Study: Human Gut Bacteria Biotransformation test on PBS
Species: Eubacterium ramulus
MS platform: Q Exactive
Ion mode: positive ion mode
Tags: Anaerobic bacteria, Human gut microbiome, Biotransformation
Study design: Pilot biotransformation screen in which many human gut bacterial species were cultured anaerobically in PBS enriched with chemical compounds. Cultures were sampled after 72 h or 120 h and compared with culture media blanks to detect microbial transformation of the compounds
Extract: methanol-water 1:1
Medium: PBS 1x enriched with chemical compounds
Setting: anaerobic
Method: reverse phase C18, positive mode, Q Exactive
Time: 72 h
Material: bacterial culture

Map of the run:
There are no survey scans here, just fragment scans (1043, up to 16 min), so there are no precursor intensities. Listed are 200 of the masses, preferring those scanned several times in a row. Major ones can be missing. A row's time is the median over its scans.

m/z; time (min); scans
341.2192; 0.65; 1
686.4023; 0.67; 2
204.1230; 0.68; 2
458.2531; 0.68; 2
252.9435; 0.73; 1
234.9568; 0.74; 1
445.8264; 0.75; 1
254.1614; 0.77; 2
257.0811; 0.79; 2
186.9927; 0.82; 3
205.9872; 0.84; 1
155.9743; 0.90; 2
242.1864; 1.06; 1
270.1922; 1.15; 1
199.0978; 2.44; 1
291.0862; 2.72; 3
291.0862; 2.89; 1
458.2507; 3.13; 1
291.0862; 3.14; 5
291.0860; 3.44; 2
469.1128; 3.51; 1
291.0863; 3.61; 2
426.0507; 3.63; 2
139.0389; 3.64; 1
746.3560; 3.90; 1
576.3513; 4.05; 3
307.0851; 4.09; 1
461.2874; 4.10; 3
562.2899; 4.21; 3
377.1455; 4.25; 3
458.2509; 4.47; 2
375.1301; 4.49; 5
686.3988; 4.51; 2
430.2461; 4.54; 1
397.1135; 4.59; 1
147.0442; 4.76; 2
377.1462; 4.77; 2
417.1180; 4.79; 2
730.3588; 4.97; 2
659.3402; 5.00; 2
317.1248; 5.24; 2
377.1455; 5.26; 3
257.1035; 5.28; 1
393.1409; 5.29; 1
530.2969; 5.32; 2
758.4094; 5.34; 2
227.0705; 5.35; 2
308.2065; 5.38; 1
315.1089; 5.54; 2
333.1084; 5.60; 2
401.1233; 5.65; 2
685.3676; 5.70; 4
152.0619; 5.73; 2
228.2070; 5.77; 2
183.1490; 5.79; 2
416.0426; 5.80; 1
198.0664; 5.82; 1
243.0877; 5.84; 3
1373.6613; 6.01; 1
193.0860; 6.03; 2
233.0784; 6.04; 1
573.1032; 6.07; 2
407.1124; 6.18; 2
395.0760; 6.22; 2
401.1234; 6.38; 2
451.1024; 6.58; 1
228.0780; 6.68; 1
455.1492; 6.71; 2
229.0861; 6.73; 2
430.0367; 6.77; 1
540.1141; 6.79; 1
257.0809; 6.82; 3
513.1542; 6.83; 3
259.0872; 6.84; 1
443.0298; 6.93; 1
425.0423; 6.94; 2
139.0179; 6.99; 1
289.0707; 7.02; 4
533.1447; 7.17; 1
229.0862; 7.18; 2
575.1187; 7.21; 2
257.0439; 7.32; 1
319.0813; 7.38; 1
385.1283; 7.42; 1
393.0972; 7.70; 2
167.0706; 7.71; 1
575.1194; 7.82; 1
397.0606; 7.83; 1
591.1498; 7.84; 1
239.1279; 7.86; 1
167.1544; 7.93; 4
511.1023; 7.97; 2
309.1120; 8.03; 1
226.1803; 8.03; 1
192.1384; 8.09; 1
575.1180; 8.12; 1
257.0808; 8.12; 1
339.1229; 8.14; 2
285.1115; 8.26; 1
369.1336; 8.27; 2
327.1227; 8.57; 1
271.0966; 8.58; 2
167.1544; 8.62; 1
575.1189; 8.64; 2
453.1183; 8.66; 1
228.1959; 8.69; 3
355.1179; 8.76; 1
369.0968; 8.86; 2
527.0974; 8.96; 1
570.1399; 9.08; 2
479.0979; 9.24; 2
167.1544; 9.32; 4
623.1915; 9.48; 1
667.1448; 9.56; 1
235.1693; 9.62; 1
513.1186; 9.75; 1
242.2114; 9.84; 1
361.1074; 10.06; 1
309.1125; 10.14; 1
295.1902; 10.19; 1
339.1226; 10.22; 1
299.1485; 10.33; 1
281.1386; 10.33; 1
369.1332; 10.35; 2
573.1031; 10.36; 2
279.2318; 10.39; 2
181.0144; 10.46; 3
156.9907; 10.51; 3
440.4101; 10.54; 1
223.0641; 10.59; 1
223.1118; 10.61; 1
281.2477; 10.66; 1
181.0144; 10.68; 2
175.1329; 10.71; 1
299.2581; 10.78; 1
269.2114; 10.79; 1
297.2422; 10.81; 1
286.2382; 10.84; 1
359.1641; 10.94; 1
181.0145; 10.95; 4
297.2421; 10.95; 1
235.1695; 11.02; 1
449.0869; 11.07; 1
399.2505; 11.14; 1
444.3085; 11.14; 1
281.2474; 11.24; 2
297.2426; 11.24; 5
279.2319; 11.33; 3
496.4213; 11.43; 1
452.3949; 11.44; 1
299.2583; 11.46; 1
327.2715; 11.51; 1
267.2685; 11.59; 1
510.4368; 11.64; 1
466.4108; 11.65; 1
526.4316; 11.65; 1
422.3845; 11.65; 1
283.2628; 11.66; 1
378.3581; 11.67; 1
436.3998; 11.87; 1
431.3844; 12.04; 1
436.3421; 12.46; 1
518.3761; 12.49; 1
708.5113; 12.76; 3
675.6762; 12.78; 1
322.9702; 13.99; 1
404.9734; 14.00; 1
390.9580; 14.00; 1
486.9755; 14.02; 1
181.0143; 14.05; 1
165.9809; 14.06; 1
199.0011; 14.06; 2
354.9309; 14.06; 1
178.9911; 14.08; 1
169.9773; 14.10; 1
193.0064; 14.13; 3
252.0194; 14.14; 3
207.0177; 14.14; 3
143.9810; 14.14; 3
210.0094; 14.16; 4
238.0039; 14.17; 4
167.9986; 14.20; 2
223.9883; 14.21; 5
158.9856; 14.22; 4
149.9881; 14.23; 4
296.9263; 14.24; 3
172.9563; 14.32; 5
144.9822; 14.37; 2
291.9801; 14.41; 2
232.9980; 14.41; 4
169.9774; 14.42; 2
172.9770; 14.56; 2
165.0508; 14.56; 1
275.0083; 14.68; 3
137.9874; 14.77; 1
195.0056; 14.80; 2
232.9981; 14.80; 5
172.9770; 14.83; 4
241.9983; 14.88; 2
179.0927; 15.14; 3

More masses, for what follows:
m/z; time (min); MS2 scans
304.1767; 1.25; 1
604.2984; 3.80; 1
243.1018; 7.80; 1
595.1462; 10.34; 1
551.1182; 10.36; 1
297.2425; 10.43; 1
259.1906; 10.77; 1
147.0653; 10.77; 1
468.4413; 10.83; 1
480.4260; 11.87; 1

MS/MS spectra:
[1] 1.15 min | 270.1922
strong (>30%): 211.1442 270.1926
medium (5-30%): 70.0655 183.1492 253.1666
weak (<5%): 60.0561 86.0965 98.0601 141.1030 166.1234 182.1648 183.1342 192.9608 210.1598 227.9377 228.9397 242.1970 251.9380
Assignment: Tentatively cyclo(L-Leu-Arg), CC(C)CC1NC(=O)C(CCCNC(=N)N)NC1=O or a related isomer (C12H23N5O2, [M+H]+).
Fragment ions: 70.0655: C4H8N+ | 86.0965: C5H12N+ | 98.0601: C5H8NO+ | 183.1492: C10H19N2O+ loss of C2H5N3O | 210.1598: C11H20N3O+ loss of CH4N2O | 211.1442: C11H19N2O2+ loss of CH5N3 | 253.1666: C12H21N4O2+ loss of NH3 | 270.1926: precursor
Structure candidates for C12H23N5O2 [M+H]+, most likely first: 0.38 cyclo(L-Leu-Arg), CC(C)CC1NC(=O)C(CCCNC(=N)N)NC1=O | 0.07 CCC(C)C1NC(=O)C(CCCNC(=N)N)NC1=O (in silico) | 0.55 something else

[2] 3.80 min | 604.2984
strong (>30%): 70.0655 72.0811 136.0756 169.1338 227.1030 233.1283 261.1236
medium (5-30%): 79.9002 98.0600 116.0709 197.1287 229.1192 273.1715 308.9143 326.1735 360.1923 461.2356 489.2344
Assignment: [M+H]+ of C29H41N5O9; probably beta-casochemotide-1, CC(C)C(NC(=O)C1CCCN1C(=O)C(N)Cc1ccc(O)cc1)C(=O)NC(CCC(=O)O)C(=O)N1CCCC1C(=O)O or a near isomer. Class: Polypeptides.
Fragment ions: 70.0655: C4H8N+ | 72.0811: C4H10N+ | 98.0600: C5H8NO+ | 116.0709: C5H10NO2+ | 136.0756: C8H10NO+ | 169.1338: C9H17N2O+ | 197.1287: C10H17N2O2+ | 227.1030: C10H15N2O4+ | 229.1192: C10H17N2O4+ | 233.1283: C13H17N2O2+ | 261.1236: C14H17N2O3+ | 273.1715: C15H21N4O+ | 360.1923: C19H26N3O4+ | 489.2344: C24H33N4O7+

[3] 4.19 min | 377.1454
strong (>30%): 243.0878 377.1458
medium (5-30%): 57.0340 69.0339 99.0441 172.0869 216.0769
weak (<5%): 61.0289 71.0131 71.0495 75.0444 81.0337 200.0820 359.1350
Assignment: Level 2: Riboflavin | C17H20N4O6 | [M+H]+ | Cc1cc2nc3c(=O)[nH]c(=O)nc-3n(CC(O)C(O)C(O)CO)c2cc1C.
Fragment ions: 57.0340: C3H5O+ | 61.0289: C2H5O2+ | 69.0339: C4H5O+ | 71.0131: C3H3O2+ | 71.0495: C4H7O+ | 75.0444: C3H7O2+ | 81.0337: C5H5O+ | 99.0441: C5H7O2+ | 172.0869: C10H10N3+ | 200.0820: C11H10N3O+ | 216.0769: C11H10N3O2+ | 243.0878: C12H11N4O2+ (piece *n1c2nc(=O)[nH]c(=O)c-2nc2cc(C)c(C)cc21) | 359.1350: C17H19N4O5+ loss of H2O | 377.1458: precursor

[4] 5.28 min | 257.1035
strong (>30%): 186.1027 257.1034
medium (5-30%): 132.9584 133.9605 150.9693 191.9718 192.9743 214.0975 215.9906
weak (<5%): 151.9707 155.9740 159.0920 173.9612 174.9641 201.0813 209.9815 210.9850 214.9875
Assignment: Likely Lumiflavin, Cc1cc2nc3c(O)nc(=O)nc-3n(C)c2cc1C (C13H12N4O2, [M+H]+).

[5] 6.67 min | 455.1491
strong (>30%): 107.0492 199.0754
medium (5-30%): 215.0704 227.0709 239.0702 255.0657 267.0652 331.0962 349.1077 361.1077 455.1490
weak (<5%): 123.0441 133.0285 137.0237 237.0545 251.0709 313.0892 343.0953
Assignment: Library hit: epsilon-viniferin; C28H22O6; [M+H]+; Oc1ccc(C=Cc2cc(O)cc3c2C(c2cc(O)cc(O)c2)C(c2ccc(O)cc2)O3)cc1. Stereochemistry is not determined.
Fragment ions: 107.0492: C7H7O+ | 123.0441: C7H7O2+ | 137.0237: C7H5O3+ | 199.0754: C13H11O2+ | 215.0704: C13H11O3+ | 227.0709: C14H11O3+ | 239.0702: C15H11O3+ | 251.0709: C16H11O3+ | 255.0657: C15H11O4+ | 267.0652: C16H11O4+ | 349.1077: C21H17O5+ | 361.1077: C22H17O5+ loss of C6H6O | 455.1490: precursor

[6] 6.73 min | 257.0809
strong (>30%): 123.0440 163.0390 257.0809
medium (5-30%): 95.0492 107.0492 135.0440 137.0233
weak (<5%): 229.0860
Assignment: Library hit: Dihydrodaidzein; C15H12O4; [M+H]+; O=C1c2ccc(O)cc2OCC1c1ccc(O)cc1.
Fragment ions: 95.0492: C6H7O+ (piece *c1ccc(O)cc1) | 107.0492: C7H7O+ | 123.0440: C7H7O2+ | 135.0440: C8H7O2+ | 137.0233: C7H5O3+ | 163.0390: C9H7O3+ (piece *C1COc2cc(O)ccc2C1=O) | 229.0860: C14H13O3+ loss of CO | 257.0809: precursor

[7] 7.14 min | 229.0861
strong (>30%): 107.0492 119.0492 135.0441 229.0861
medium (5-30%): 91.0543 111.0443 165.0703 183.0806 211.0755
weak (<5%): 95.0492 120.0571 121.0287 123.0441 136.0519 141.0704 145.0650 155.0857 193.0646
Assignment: Likely O=C1C=C(C=Cc2ccc(O)cc2)C=C(O)C1 (C14H12O3, [M+H]+).
Fragment ions: 91.0543: C7H7+ benzyl/tropylium | 107.0492: C7H7O+ | 111.0443: C6H7O2+ (piece *C1=CC(=O)CC(O)=C1) | 119.0492: C8H7O+ (piece *C=Cc1ccc(O)cc1) | 135.0441: C8H7O2+ (piece *C=CC1=CC(=O)CC(O)=C1) | 145.0650: C10H9O+ loss of C4H4O2 | 165.0703: C13H9+ loss of CH2O2 + H2O | 183.0806: C13H11O+ loss of CH2O2 | 211.0755: C14H11O2+ loss of H2O | 229.0861: precursor
Structure candidates for C14H12O3 [M+H]+, most likely first: 0.75 O=C1C=C(C=Cc2ccc(O)cc2)C=C(O)C1 | 0.25 something else

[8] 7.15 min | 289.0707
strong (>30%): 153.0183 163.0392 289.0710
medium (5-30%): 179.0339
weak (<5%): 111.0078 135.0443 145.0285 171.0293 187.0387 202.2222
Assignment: [M+H]+, C15H12O6, O=C1CC(c2ccc(O)c(O)c2)Oc2cc(O)cc(O)c21, Eriodictyol [level 2] The isomer O=C1c2cc(O)cc(O)c2OCC1c1ccc(O)c(O)c1 fits about as well.
Fragment ions: 111.0078: C5H3O3+ | 135.0443: C8H7O2+ | 145.0285: C9H5O2+ | 153.0183: C7H5O4+ | 163.0392: C9H7O3+ | 171.0293: C7H7O5+ | 179.0339: C9H7O4+ | 187.0387: C11H7O3+ | 289.0710: precursor

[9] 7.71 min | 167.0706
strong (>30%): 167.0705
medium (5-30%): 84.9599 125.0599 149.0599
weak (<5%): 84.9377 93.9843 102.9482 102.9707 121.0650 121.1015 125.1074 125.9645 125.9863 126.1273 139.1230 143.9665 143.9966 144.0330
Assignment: Likely Paeonol, COc1ccc(C(C)=O)c(O)c1 (C9H10O3, [M+H]+).
Fragment ions: 121.0650: C8H9O+ loss of CH2O2 | 125.0599: C7H9O2+ loss of C2H2O | 149.0599: C9H9O2+ loss of H2O | 167.0705: precursor
Structure candidates for C9H10O3 [M+H]+, most likely first: 0.80 Paeonol, COc1ccc(C(C)=O)c(O)c1 | 0.05 2'-Hydroxy-5'-methoxyacetophenone, COc1ccc(O)c(C(C)=O)c1 | 0.03 COc1cccc(O)c1C(C)=O | 0.12 something else

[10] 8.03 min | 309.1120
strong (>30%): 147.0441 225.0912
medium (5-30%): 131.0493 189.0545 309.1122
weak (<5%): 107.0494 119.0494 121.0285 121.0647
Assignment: [M+H]+, C19H16O4, O=C(C=Cc1ccc(O)cc1)CC(=O)C=Cc1ccc(O)cc1, Bisdemethoxycurcumin [level 2] Alternative with the same formula: 5-hydroxy-1,7-bis(4-hydroxyphenyl)hepta-1,4,6-trien-3-one (O=C(C=Cc1ccc(O)cc1)C=C(O)C=Cc1ccc(O)cc1).
Fragment ions: 107.0494: C7H7O+ | 119.0494: C8H7O+ | 121.0285: C7H5O2+ | 121.0647: C8H9O+ | 131.0493: C9H7O+ | 147.0441: C9H7O2+ | 189.0545: C11H9O3+ | 225.0912: C15H13O2+ loss of C4H4O2 | 309.1122: precursor

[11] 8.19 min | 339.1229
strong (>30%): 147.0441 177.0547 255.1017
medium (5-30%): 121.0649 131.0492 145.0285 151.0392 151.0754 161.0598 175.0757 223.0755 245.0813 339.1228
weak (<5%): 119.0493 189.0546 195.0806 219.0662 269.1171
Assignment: Neutral formula C20H18O5 ([M+H]+); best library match Demethoxycurcumin, SMILES COc1cc(C=CC(=O)CC(=O)C=Cc2ccc(O)cc2)ccc1O.
Fragment ions: 119.0493: C8H7O+ (piece *C=Cc1ccc(O)cc1) | 121.0649: C8H9O+ (piece *C=Cc1ccc(O)cc1) | 131.0492: C9H7O+ | 145.0285: C9H5O2+ | 147.0441: C9H7O2+ coumaroyl acylium | 151.0392: C8H7O3+ | 151.0754: C9H11O2+ | 161.0598: C10H9O2+ (piece *CC(=O)C=Cc1ccc(O)cc1) | 175.0757: C11H11O2+ | 177.0547: C10H9O3+ feruloyl acylium | 189.0546: C11H9O3+ | 195.0806: C14H11O+ | 219.0662: C12H11O4+ (piece *C(=O)CC(=O)C=Cc1ccc(O)c(OC)c1) | 223.0755: C15H11O2+ | 255.1017: C16H15O3+ loss of C4H4O2 | 269.1171: C17H17O3+ loss of C3H2O2 | 339.1228: precursor

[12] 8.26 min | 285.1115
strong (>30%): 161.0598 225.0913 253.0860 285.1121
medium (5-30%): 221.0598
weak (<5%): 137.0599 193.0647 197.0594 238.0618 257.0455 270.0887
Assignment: Tentatively guaiacyl chalcone, COc1cc(C=CC(O)c2ccc(O)c(OC)c2)ccc1O (C17H18O5, [M+H-H2O]+).
Fragment ions: 137.0599: C8H9O2+ | 161.0598: C10H9O2+ | 193.0647: C14H9O+ loss of C3H8O3 | 221.0598: C15H9O2+ | 225.0913: C15H13O2+ loss of C2H4O2 | 253.0860: C16H13O3+ loss of CH4O | 285.1121: precursor
Structure candidates, most likely first: 0.54 guaiacyl chalcone, COc1cc(C=CC(O)c2ccc(O)c(OC)c2)ccc1O as [M+H-H2O]+ | 0.04 COc1cc(C=C=Cc2ccc(O)c(OC)c2)ccc1O as [M+H]+ | 0.42 something else

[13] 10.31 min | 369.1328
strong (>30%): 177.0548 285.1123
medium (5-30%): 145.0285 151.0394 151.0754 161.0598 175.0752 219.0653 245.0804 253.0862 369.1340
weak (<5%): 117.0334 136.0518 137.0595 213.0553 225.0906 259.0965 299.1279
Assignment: Level 2: curcumin | C21H20O6 | [M+H]+ | COc1cc(C=CC(=O)CC(=O)C=Cc2ccc(O)c(OC)c2)ccc1O Ambiguous: COc1ccc(C=CC(=O)CC(=O)C=Cc2cccc(O)c2OC)cc1O fits too.
Fragment ions: 117.0334: C8H5O+ | 137.0595: C8H9O2+ | 145.0285: C9H5O2+ | 151.0394: C8H7O3+ | 151.0754: C9H11O2+ | 161.0598: C10H9O2+ | 175.0752: C11H11O2+ | 177.0548: C10H9O3+ | 213.0553: C13H9O3+ | 219.0653: C12H11O4+ | 225.0906: C15H13O2+ | 245.0804: C14H13O4+ | 253.0862: C16H13O3+ | 259.0965: C15H15O4+ | 285.1123: C17H17O4+ loss of C4H4O2 | 299.1279: C18H19O4+ loss of C3H2O2 | 369.1340: precursor

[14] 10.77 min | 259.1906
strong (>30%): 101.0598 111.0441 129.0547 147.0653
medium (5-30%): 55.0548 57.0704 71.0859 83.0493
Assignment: [M+H]+ of C14H26O4; probably Mono(2-ethylhexyl) adipate, CCCCC(CC)COC(=O)CCCCC(=O)O or a near isomer. Class: Fatty Acyls.
Fragment ions: 55.0548: C4H7+ | 57.0704: C4H9+ | 71.0859: C5H11+ | 83.0493: C5H7O+ | 101.0598: C5H9O2+ | 111.0441: C6H7O2+ | 129.0547: C6H9O3+ | 147.0653: C6H11O4+
Structure candidates for C14H26O4 [M+H]+, most likely first: 0.40 Mono(2-ethylhexyl) adipate, CCCCC(CC)COC(=O)CCCCC(=O)O | 0.04 Diisobutyl adipate, CC(C)COC(=O)CCCCC(=O)OCC(C)C | 0.56 something else

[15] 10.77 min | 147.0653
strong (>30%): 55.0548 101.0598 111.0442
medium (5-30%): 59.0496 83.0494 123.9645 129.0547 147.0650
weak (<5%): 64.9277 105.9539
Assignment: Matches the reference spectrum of adipic acid. Formula C6H10O4, ion [M+H]+, structure O=C(O)CCCCC(=O)O.
Fragment ions: 55.0548: C4H7+ loss of C2H4O4 | 59.0496: C3H7O+ loss of C3H4O3 | 83.0494: C5H7O+ loss of CH2O2 + H2O | 101.0598: C5H9O2+ loss of CH2O2 | 111.0442: C6H7O2+ loss of 2 H2O | 129.0547: C6H9O3+ loss of H2O | 147.0650: precursor

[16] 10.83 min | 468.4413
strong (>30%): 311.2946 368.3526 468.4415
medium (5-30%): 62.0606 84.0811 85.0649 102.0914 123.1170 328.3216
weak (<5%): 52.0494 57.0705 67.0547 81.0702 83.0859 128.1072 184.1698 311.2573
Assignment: [M+H]+ of C29H57NO3; probably CCCCCCCCCCCCCCCCCC(=O)OCCN1C(C)(C)CC(O)CC1(C)C or a near isomer. Class: Fatty Acyls.
Fragment ions: 57.0705: C4H9+ | 62.0606: C2H8NO+ | 81.0702: C6H9+ | 84.0811: C5H10N+ | 85.0649: C5H9O+ | 102.0914: C5H12NO+ | 123.1170: C9H15+ | 311.2946: C20H39O2+ | 328.3216: C20H42NO2+ | 368.3526: C23H46NO2+ | 468.4415: precursor

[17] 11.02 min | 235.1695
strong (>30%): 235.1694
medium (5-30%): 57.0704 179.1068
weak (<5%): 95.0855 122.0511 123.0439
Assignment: Likely 3,5-Ditert-butyl-4-hydroxybenzaldehyde, CC(C)(C)c1cc(C=O)cc(C(C)(C)C)c1O (C15H22O2, [M+H]+).
Fragment ions: 57.0704: C4H9+ (piece *C(C)(C)C) | 123.0439: C7H7O2+ | 179.1068: C11H15O2+ (piece *c1cc(C=O)cc(C(C)(C)C)c1O) | 235.1694: precursor
Structure candidates for C15H22O2 [M+H]+, most likely first: 0.88 3,5-Ditert-butyl-4-hydroxybenzaldehyde, CC(C)(C)c1cc(C=O)cc(C(C)(C)C)c1O | 0.06 3,5-Di-tert-butylsalicylaldehyde, CC(C)(C)c1cc(C=O)c(O)c(C(C)(C)C)c1 | 0.06 something else

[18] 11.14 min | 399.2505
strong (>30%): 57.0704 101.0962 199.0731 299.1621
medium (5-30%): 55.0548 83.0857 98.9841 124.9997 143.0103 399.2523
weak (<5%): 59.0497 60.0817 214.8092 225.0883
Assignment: C18H39O7P, seen as [M+H]+; assigned to Tri(butoxyethyl)phosphate, CCCCOCCOP(=O)(OCCOCCCC)OCCOCCCC.
Fragment ions: 55.0548: C4H7+ | 57.0704: C4H9+ (piece *CCCC) | 59.0497: C3H7O+ | 83.0857: C6H11+ | 98.9841: H4O4P+ | 101.0962: C6H13O+ (piece *CCOCCCC) | 124.9997: C2H6O4P+ | 143.0103: C2H8O5P+ | 199.0731: C6H16O5P+ | 225.0883: C8H18O5P+ | 299.1621: C12H28O6P+ (piece *OP(=O)(OCCOCCCC)OCCOCCCC) | 399.2523: precursor
Structure candidates for C18H39O7P [M+H]+, most likely first: 0.97 Tri(butoxyethyl)phosphate, CCCCOCCOP(=O)(OCCOCCCC)OCCOCCCC | 0.03 something else

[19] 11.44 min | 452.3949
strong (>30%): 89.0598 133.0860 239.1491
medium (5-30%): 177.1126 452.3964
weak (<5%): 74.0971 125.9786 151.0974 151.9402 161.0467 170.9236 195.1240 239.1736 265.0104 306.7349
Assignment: [M+NH4]+ of C24H50O6; probably CCCCCCCCCCCCCCOCCOCCOCCOCCOCCO or a near isomer.
Fragment ions: 151.0974: C6H15O4+ | 239.1491: C10H23O6+ | 452.3964: precursor

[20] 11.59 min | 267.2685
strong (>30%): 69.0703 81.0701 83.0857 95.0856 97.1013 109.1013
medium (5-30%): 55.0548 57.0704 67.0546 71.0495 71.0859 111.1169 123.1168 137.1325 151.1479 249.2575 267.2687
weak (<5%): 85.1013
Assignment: Tentatively the lipid FOH 18:2 (C18H34O, [M+H]+).
Fragment ions: 55.0548: C4H7+ | 57.0704: C4H9+ | 67.0546: C5H7+ | 69.0703: C5H9+ | 71.0495: C4H7O+ | 71.0859: C5H11+ | 81.0701: C6H9+ | 83.0857: C6H11+ | 85.1013: C6H13+ | 95.0856: C7H11+ | 97.1013: C7H13+ | 109.1013: C8H13+ | 111.1169: C8H15+ | 123.1168: C9H15+ | 137.1325: C10H17+ | 151.1479: C11H19+ | 249.2575: C18H33+ loss of H2O | 267.2687: precursor

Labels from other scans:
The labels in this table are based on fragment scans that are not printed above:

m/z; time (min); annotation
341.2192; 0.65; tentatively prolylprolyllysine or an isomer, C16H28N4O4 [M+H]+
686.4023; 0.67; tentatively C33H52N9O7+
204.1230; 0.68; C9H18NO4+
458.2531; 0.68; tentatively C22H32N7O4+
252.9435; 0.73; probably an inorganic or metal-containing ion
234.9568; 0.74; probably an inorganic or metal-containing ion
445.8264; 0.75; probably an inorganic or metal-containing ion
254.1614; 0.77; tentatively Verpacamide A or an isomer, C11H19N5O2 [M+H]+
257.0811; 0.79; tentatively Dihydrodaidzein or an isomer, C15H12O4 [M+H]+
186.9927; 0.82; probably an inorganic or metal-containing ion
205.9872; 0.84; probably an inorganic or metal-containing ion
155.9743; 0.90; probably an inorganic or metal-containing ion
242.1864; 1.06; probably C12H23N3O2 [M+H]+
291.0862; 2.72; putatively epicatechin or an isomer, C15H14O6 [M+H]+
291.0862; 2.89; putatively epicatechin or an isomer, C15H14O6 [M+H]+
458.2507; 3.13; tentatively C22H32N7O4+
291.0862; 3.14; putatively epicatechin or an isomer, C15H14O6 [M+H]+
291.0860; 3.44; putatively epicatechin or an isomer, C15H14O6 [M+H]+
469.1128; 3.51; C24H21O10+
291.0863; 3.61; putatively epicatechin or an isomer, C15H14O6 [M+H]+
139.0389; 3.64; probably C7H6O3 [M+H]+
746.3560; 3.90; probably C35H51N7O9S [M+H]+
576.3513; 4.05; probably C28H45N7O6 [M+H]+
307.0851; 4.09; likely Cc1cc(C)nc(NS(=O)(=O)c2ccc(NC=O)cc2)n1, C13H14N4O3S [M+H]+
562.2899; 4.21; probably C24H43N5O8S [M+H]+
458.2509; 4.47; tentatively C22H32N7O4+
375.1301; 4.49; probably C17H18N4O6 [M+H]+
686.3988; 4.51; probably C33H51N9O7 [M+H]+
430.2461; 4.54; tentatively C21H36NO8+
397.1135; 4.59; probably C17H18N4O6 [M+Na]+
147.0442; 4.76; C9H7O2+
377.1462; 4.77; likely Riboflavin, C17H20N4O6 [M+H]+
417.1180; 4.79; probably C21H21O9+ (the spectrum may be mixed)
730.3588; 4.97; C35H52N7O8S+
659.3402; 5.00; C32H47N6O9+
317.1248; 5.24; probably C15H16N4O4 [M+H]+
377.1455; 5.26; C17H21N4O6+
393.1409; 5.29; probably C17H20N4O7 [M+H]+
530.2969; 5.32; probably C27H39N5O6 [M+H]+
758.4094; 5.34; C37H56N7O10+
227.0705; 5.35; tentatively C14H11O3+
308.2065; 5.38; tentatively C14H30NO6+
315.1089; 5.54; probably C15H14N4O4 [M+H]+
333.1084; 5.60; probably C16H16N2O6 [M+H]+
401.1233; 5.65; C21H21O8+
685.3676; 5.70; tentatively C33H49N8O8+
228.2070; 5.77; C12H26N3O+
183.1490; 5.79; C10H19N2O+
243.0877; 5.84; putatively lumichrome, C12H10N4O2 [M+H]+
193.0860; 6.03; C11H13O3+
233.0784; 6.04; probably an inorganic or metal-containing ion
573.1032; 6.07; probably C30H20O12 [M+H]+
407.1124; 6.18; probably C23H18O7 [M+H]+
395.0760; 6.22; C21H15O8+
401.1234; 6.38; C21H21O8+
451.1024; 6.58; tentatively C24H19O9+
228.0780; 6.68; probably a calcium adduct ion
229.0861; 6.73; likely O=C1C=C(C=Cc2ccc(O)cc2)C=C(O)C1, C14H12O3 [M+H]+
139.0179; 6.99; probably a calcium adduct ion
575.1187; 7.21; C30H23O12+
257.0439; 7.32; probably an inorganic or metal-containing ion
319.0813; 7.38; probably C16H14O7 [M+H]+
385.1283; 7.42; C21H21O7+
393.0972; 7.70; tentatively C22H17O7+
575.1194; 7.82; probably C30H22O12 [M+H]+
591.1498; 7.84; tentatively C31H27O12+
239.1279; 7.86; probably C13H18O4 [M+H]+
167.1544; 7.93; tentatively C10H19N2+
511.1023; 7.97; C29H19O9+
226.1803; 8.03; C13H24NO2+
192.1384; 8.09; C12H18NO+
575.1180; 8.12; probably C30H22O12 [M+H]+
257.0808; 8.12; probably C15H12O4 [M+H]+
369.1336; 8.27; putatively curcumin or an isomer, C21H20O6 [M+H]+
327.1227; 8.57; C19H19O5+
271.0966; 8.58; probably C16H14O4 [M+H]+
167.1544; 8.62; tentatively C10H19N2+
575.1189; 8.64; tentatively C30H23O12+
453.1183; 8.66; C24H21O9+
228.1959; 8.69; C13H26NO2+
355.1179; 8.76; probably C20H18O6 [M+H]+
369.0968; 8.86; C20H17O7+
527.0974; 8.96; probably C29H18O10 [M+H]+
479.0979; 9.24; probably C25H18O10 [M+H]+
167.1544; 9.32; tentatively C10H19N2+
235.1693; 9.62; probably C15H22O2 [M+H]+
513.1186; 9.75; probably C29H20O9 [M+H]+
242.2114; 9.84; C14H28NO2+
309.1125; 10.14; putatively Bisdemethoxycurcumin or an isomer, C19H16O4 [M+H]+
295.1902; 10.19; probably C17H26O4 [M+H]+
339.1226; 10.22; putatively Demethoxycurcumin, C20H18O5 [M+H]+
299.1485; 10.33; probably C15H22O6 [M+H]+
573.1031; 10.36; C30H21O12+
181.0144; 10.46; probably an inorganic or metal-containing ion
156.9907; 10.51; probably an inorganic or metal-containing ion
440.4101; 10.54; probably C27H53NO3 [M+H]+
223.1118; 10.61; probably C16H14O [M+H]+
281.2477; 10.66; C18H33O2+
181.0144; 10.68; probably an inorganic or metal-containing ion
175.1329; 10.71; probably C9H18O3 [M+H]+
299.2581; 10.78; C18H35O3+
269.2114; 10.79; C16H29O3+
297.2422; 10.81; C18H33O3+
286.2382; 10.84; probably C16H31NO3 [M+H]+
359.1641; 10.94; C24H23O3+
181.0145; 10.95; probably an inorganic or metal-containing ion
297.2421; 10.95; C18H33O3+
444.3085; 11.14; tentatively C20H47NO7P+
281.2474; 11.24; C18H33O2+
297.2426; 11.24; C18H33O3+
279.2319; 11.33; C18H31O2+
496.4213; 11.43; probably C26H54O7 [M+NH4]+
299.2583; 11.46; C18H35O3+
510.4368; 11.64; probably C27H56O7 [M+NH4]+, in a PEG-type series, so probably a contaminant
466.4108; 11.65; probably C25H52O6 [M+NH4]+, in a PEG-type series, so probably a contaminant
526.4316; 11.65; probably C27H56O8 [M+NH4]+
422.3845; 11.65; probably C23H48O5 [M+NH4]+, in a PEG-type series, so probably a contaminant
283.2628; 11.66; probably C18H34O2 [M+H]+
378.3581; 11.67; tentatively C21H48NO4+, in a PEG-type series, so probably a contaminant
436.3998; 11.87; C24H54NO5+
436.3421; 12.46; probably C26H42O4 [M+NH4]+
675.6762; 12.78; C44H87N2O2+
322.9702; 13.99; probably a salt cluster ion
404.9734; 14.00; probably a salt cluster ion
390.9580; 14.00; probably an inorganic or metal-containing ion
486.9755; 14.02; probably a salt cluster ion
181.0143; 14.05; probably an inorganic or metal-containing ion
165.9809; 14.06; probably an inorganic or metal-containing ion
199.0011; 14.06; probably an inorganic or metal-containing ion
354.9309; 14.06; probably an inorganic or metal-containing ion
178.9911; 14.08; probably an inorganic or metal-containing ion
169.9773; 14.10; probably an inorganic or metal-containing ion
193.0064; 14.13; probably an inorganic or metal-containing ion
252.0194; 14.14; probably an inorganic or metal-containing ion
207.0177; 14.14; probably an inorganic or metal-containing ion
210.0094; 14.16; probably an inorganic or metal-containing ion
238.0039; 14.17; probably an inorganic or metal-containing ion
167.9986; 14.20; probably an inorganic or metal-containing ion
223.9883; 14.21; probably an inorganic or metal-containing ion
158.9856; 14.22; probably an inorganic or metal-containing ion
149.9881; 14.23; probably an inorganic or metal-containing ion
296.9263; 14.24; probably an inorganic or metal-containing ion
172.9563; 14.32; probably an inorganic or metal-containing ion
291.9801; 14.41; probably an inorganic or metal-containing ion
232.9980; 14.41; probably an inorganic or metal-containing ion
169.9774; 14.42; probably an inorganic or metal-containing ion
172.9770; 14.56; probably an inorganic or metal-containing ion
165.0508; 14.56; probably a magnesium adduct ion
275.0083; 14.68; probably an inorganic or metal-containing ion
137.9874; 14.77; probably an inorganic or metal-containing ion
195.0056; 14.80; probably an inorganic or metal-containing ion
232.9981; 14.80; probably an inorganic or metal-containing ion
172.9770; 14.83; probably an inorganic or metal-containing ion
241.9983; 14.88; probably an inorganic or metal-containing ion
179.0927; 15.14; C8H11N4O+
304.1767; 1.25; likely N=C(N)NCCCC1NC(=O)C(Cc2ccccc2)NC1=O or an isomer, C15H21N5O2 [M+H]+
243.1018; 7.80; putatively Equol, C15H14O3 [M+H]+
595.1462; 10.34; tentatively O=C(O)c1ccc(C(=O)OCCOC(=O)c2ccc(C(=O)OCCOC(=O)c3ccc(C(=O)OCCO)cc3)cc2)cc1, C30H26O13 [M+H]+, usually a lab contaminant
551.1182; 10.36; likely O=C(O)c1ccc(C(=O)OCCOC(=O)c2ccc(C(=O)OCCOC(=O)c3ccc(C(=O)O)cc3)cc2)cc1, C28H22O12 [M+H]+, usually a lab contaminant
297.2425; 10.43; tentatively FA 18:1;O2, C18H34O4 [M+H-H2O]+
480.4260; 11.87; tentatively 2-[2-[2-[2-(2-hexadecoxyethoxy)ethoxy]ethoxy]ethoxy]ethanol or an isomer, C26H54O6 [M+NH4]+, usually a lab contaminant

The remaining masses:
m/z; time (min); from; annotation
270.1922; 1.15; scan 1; tentatively cyclo(L-Leu-Arg) or an isomer, C12H23N5O2 [M+H]+
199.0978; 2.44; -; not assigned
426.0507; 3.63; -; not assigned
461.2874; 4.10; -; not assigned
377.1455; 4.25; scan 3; putatively Riboflavin, C17H20N4O6 [M+H]+
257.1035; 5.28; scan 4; likely Lumiflavin, C13H12N4O2 [M+H]+
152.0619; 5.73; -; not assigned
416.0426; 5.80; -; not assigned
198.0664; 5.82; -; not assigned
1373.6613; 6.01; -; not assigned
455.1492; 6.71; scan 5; putatively epsilon-viniferin, C28H22O6 [M+H]+
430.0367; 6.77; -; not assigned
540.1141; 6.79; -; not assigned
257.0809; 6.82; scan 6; putatively Dihydrodaidzein, C15H12O4 [M+H]+
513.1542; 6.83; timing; probably [2M+H]+ of the molecule that gives 257.0809 (putatively Dihydrodaidzein)
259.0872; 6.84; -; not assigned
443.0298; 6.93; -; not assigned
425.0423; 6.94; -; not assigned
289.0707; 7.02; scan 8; putatively Eriodictyol or an isomer, C15H12O6 [M+H]+
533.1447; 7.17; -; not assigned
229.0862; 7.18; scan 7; likely O=C1C=C(C=Cc2ccc(O)cc2)C=C(O)C1, C14H12O3 [M+H]+
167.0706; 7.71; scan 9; likely Paeonol, C9H10O3 [M+H]+
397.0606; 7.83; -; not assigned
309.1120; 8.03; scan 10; putatively Bisdemethoxycurcumin or an isomer, C19H16O4 [M+H]+
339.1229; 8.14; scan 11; putatively Demethoxycurcumin, C20H18O5 [M+H]+
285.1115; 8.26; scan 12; tentatively guaiacyl chalcone, C17H18O5 [M+H-H2O]+
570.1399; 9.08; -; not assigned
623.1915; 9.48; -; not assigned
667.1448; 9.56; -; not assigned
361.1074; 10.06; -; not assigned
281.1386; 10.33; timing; probably [M+H-H2O]+ of the molecule that gives 299.1485 (C15H22O6)
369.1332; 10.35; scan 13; putatively curcumin or an isomer, C21H20O6 [M+H]+
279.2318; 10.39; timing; probably [M+H-2H2O]+ of the molecule that gives 297.2425 (tentatively FA 18:1;O2)
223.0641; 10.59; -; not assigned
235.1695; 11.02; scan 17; likely 3,5-Ditert-butyl-4-hydroxybenzaldehyde, C15H22O2 [M+H]+, usually a lab contaminant
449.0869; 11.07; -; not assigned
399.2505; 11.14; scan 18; Tri(butoxyethyl)phosphate, C18H39O7P [M+H]+, usually a lab contaminant
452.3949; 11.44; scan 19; likely CCCCCCCCCCCCCCOCCOCCOCCOCCOCCO or an isomer, C24H50O6 [M+NH4]+, usually a lab contaminant
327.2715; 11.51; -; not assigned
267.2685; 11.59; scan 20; tentatively FOH 18:2, C18H34O [M+H]+
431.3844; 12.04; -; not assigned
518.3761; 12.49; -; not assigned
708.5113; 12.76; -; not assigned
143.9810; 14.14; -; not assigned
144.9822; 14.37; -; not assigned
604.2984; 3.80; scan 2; likely beta-casochemotide-1 or an isomer, C29H41N5O9 [M+H]+
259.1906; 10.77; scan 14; likely Mono(2-ethylhexyl) adipate or an isomer, C14H26O4 [M+H]+, usually a lab contaminant
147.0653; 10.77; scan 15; putatively adipic acid, C6H10O4 [M+H]+
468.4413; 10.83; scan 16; likely CCCCCCCCCCCCCCCCCC(=O)OCCN1C(C)(C)CC(O)CC1(C)C or an isomer, C29H57NO3 [M+H]+, usually a lab contaminant

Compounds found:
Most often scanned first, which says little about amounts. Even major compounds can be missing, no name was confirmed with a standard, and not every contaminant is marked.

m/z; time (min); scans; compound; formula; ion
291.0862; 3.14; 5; putatively epicatechin or an isomer; C15H14O6; [M+H]+
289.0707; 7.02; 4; putatively Eriodictyol or an isomer; C15H12O6; [M+H]+
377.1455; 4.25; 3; putatively Riboflavin; C17H20N4O6; [M+H]+
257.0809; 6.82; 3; putatively Dihydrodaidzein; C15H12O4; [M+H]+
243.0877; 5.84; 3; putatively lumichrome; C12H10N4O2; [M+H]+
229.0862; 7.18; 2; likely O=C1C=C(C=Cc2ccc(O)cc2)C=C(O)C1; C14H12O3; [M+H]+
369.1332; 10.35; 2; putatively curcumin or an isomer; C21H20O6; [M+H]+
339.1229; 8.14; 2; putatively Demethoxycurcumin; C20H18O5; [M+H]+
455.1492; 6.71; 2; putatively epsilon-viniferin; C28H22O6; [M+H]+
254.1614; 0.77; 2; tentatively Verpacamide A or an isomer; C11H19N5O2; [M+H]+
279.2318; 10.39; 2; tentatively FA 18:1;O2; C18H34O4; probably [M+H-2H2O]+
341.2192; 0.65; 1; tentatively prolylprolyllysine or an isomer; C16H28N4O4; [M+H]+
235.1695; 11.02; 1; likely 3,5-Ditert-butyl-4-hydroxybenzaldehyde, usually a lab contaminant; C15H22O2; [M+H]+
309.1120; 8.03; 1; putatively Bisdemethoxycurcumin or an isomer; C19H16O4; [M+H]+
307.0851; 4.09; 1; likely Cc1cc(C)nc(NS(=O)(=O)c2ccc(NC=O)cc2)n1; C13H14N4O3S; [M+H]+
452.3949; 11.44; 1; likely CCCCCCCCCCCCCCOCCOCCOCCOCCOCCO or an isomer, usually a lab contaminant; C24H50O6; [M+NH4]+
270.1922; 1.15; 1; tentatively cyclo(L-Leu-Arg) or an isomer; C12H23N5O2; [M+H]+
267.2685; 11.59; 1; tentatively FOH 18:2; C18H34O; [M+H]+
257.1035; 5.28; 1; likely Lumiflavin; C13H12N4O2; [M+H]+
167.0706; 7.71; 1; likely Paeonol; C9H10O3; [M+H]+
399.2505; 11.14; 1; Tri(butoxyethyl)phosphate, usually a lab contaminant; C18H39O7P; [M+H]+
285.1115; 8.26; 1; tentatively guaiacyl chalcone; C17H18O5; [M+H-H2O]+
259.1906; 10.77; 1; likely Mono(2-ethylhexyl) adipate or an isomer, usually a lab contaminant; C14H26O4; [M+H]+
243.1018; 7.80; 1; putatively Equol; C15H14O3; [M+H]+
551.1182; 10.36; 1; likely O=C(O)c1ccc(C(=O)OCCOC(=O)c2ccc(C(=O)OCCOC(=O)c3ccc(C(=O)O)cc3)cc2)cc1, usually a lab contaminant; C28H22O12; [M+H]+
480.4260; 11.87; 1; tentatively 2-[2-[2-[2-(2-hexadecoxyethoxy)ethoxy]ethoxy]ethoxy]ethanol or an isomer, usually a lab contaminant; C26H54O6; [M+NH4]+
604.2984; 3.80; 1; likely beta-casochemotide-1 or an isomer; C29H41N5O9; [M+H]+
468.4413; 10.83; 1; likely CCCCCCCCCCCCCCCCCC(=O)OCCN1C(C)(C)CC(O)CC1(C)C or an isomer, usually a lab contaminant; C29H57NO3; [M+H]+
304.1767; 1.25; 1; likely N=C(N)NCCCC1NC(=O)C(Cc2ccccc2)NC1=O or an isomer; C15H21N5O2; [M+H]+
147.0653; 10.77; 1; putatively adipic acid; C6H10O4; [M+H]+
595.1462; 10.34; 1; tentatively O=C(O)c1ccc(C(=O)OCCOC(=O)c2ccc(C(=O)OCCOC(=O)c3ccc(C(=O)OCCO)cc3)cc2)cc1, usually a lab contaminant; C30H26O13; [M+H]+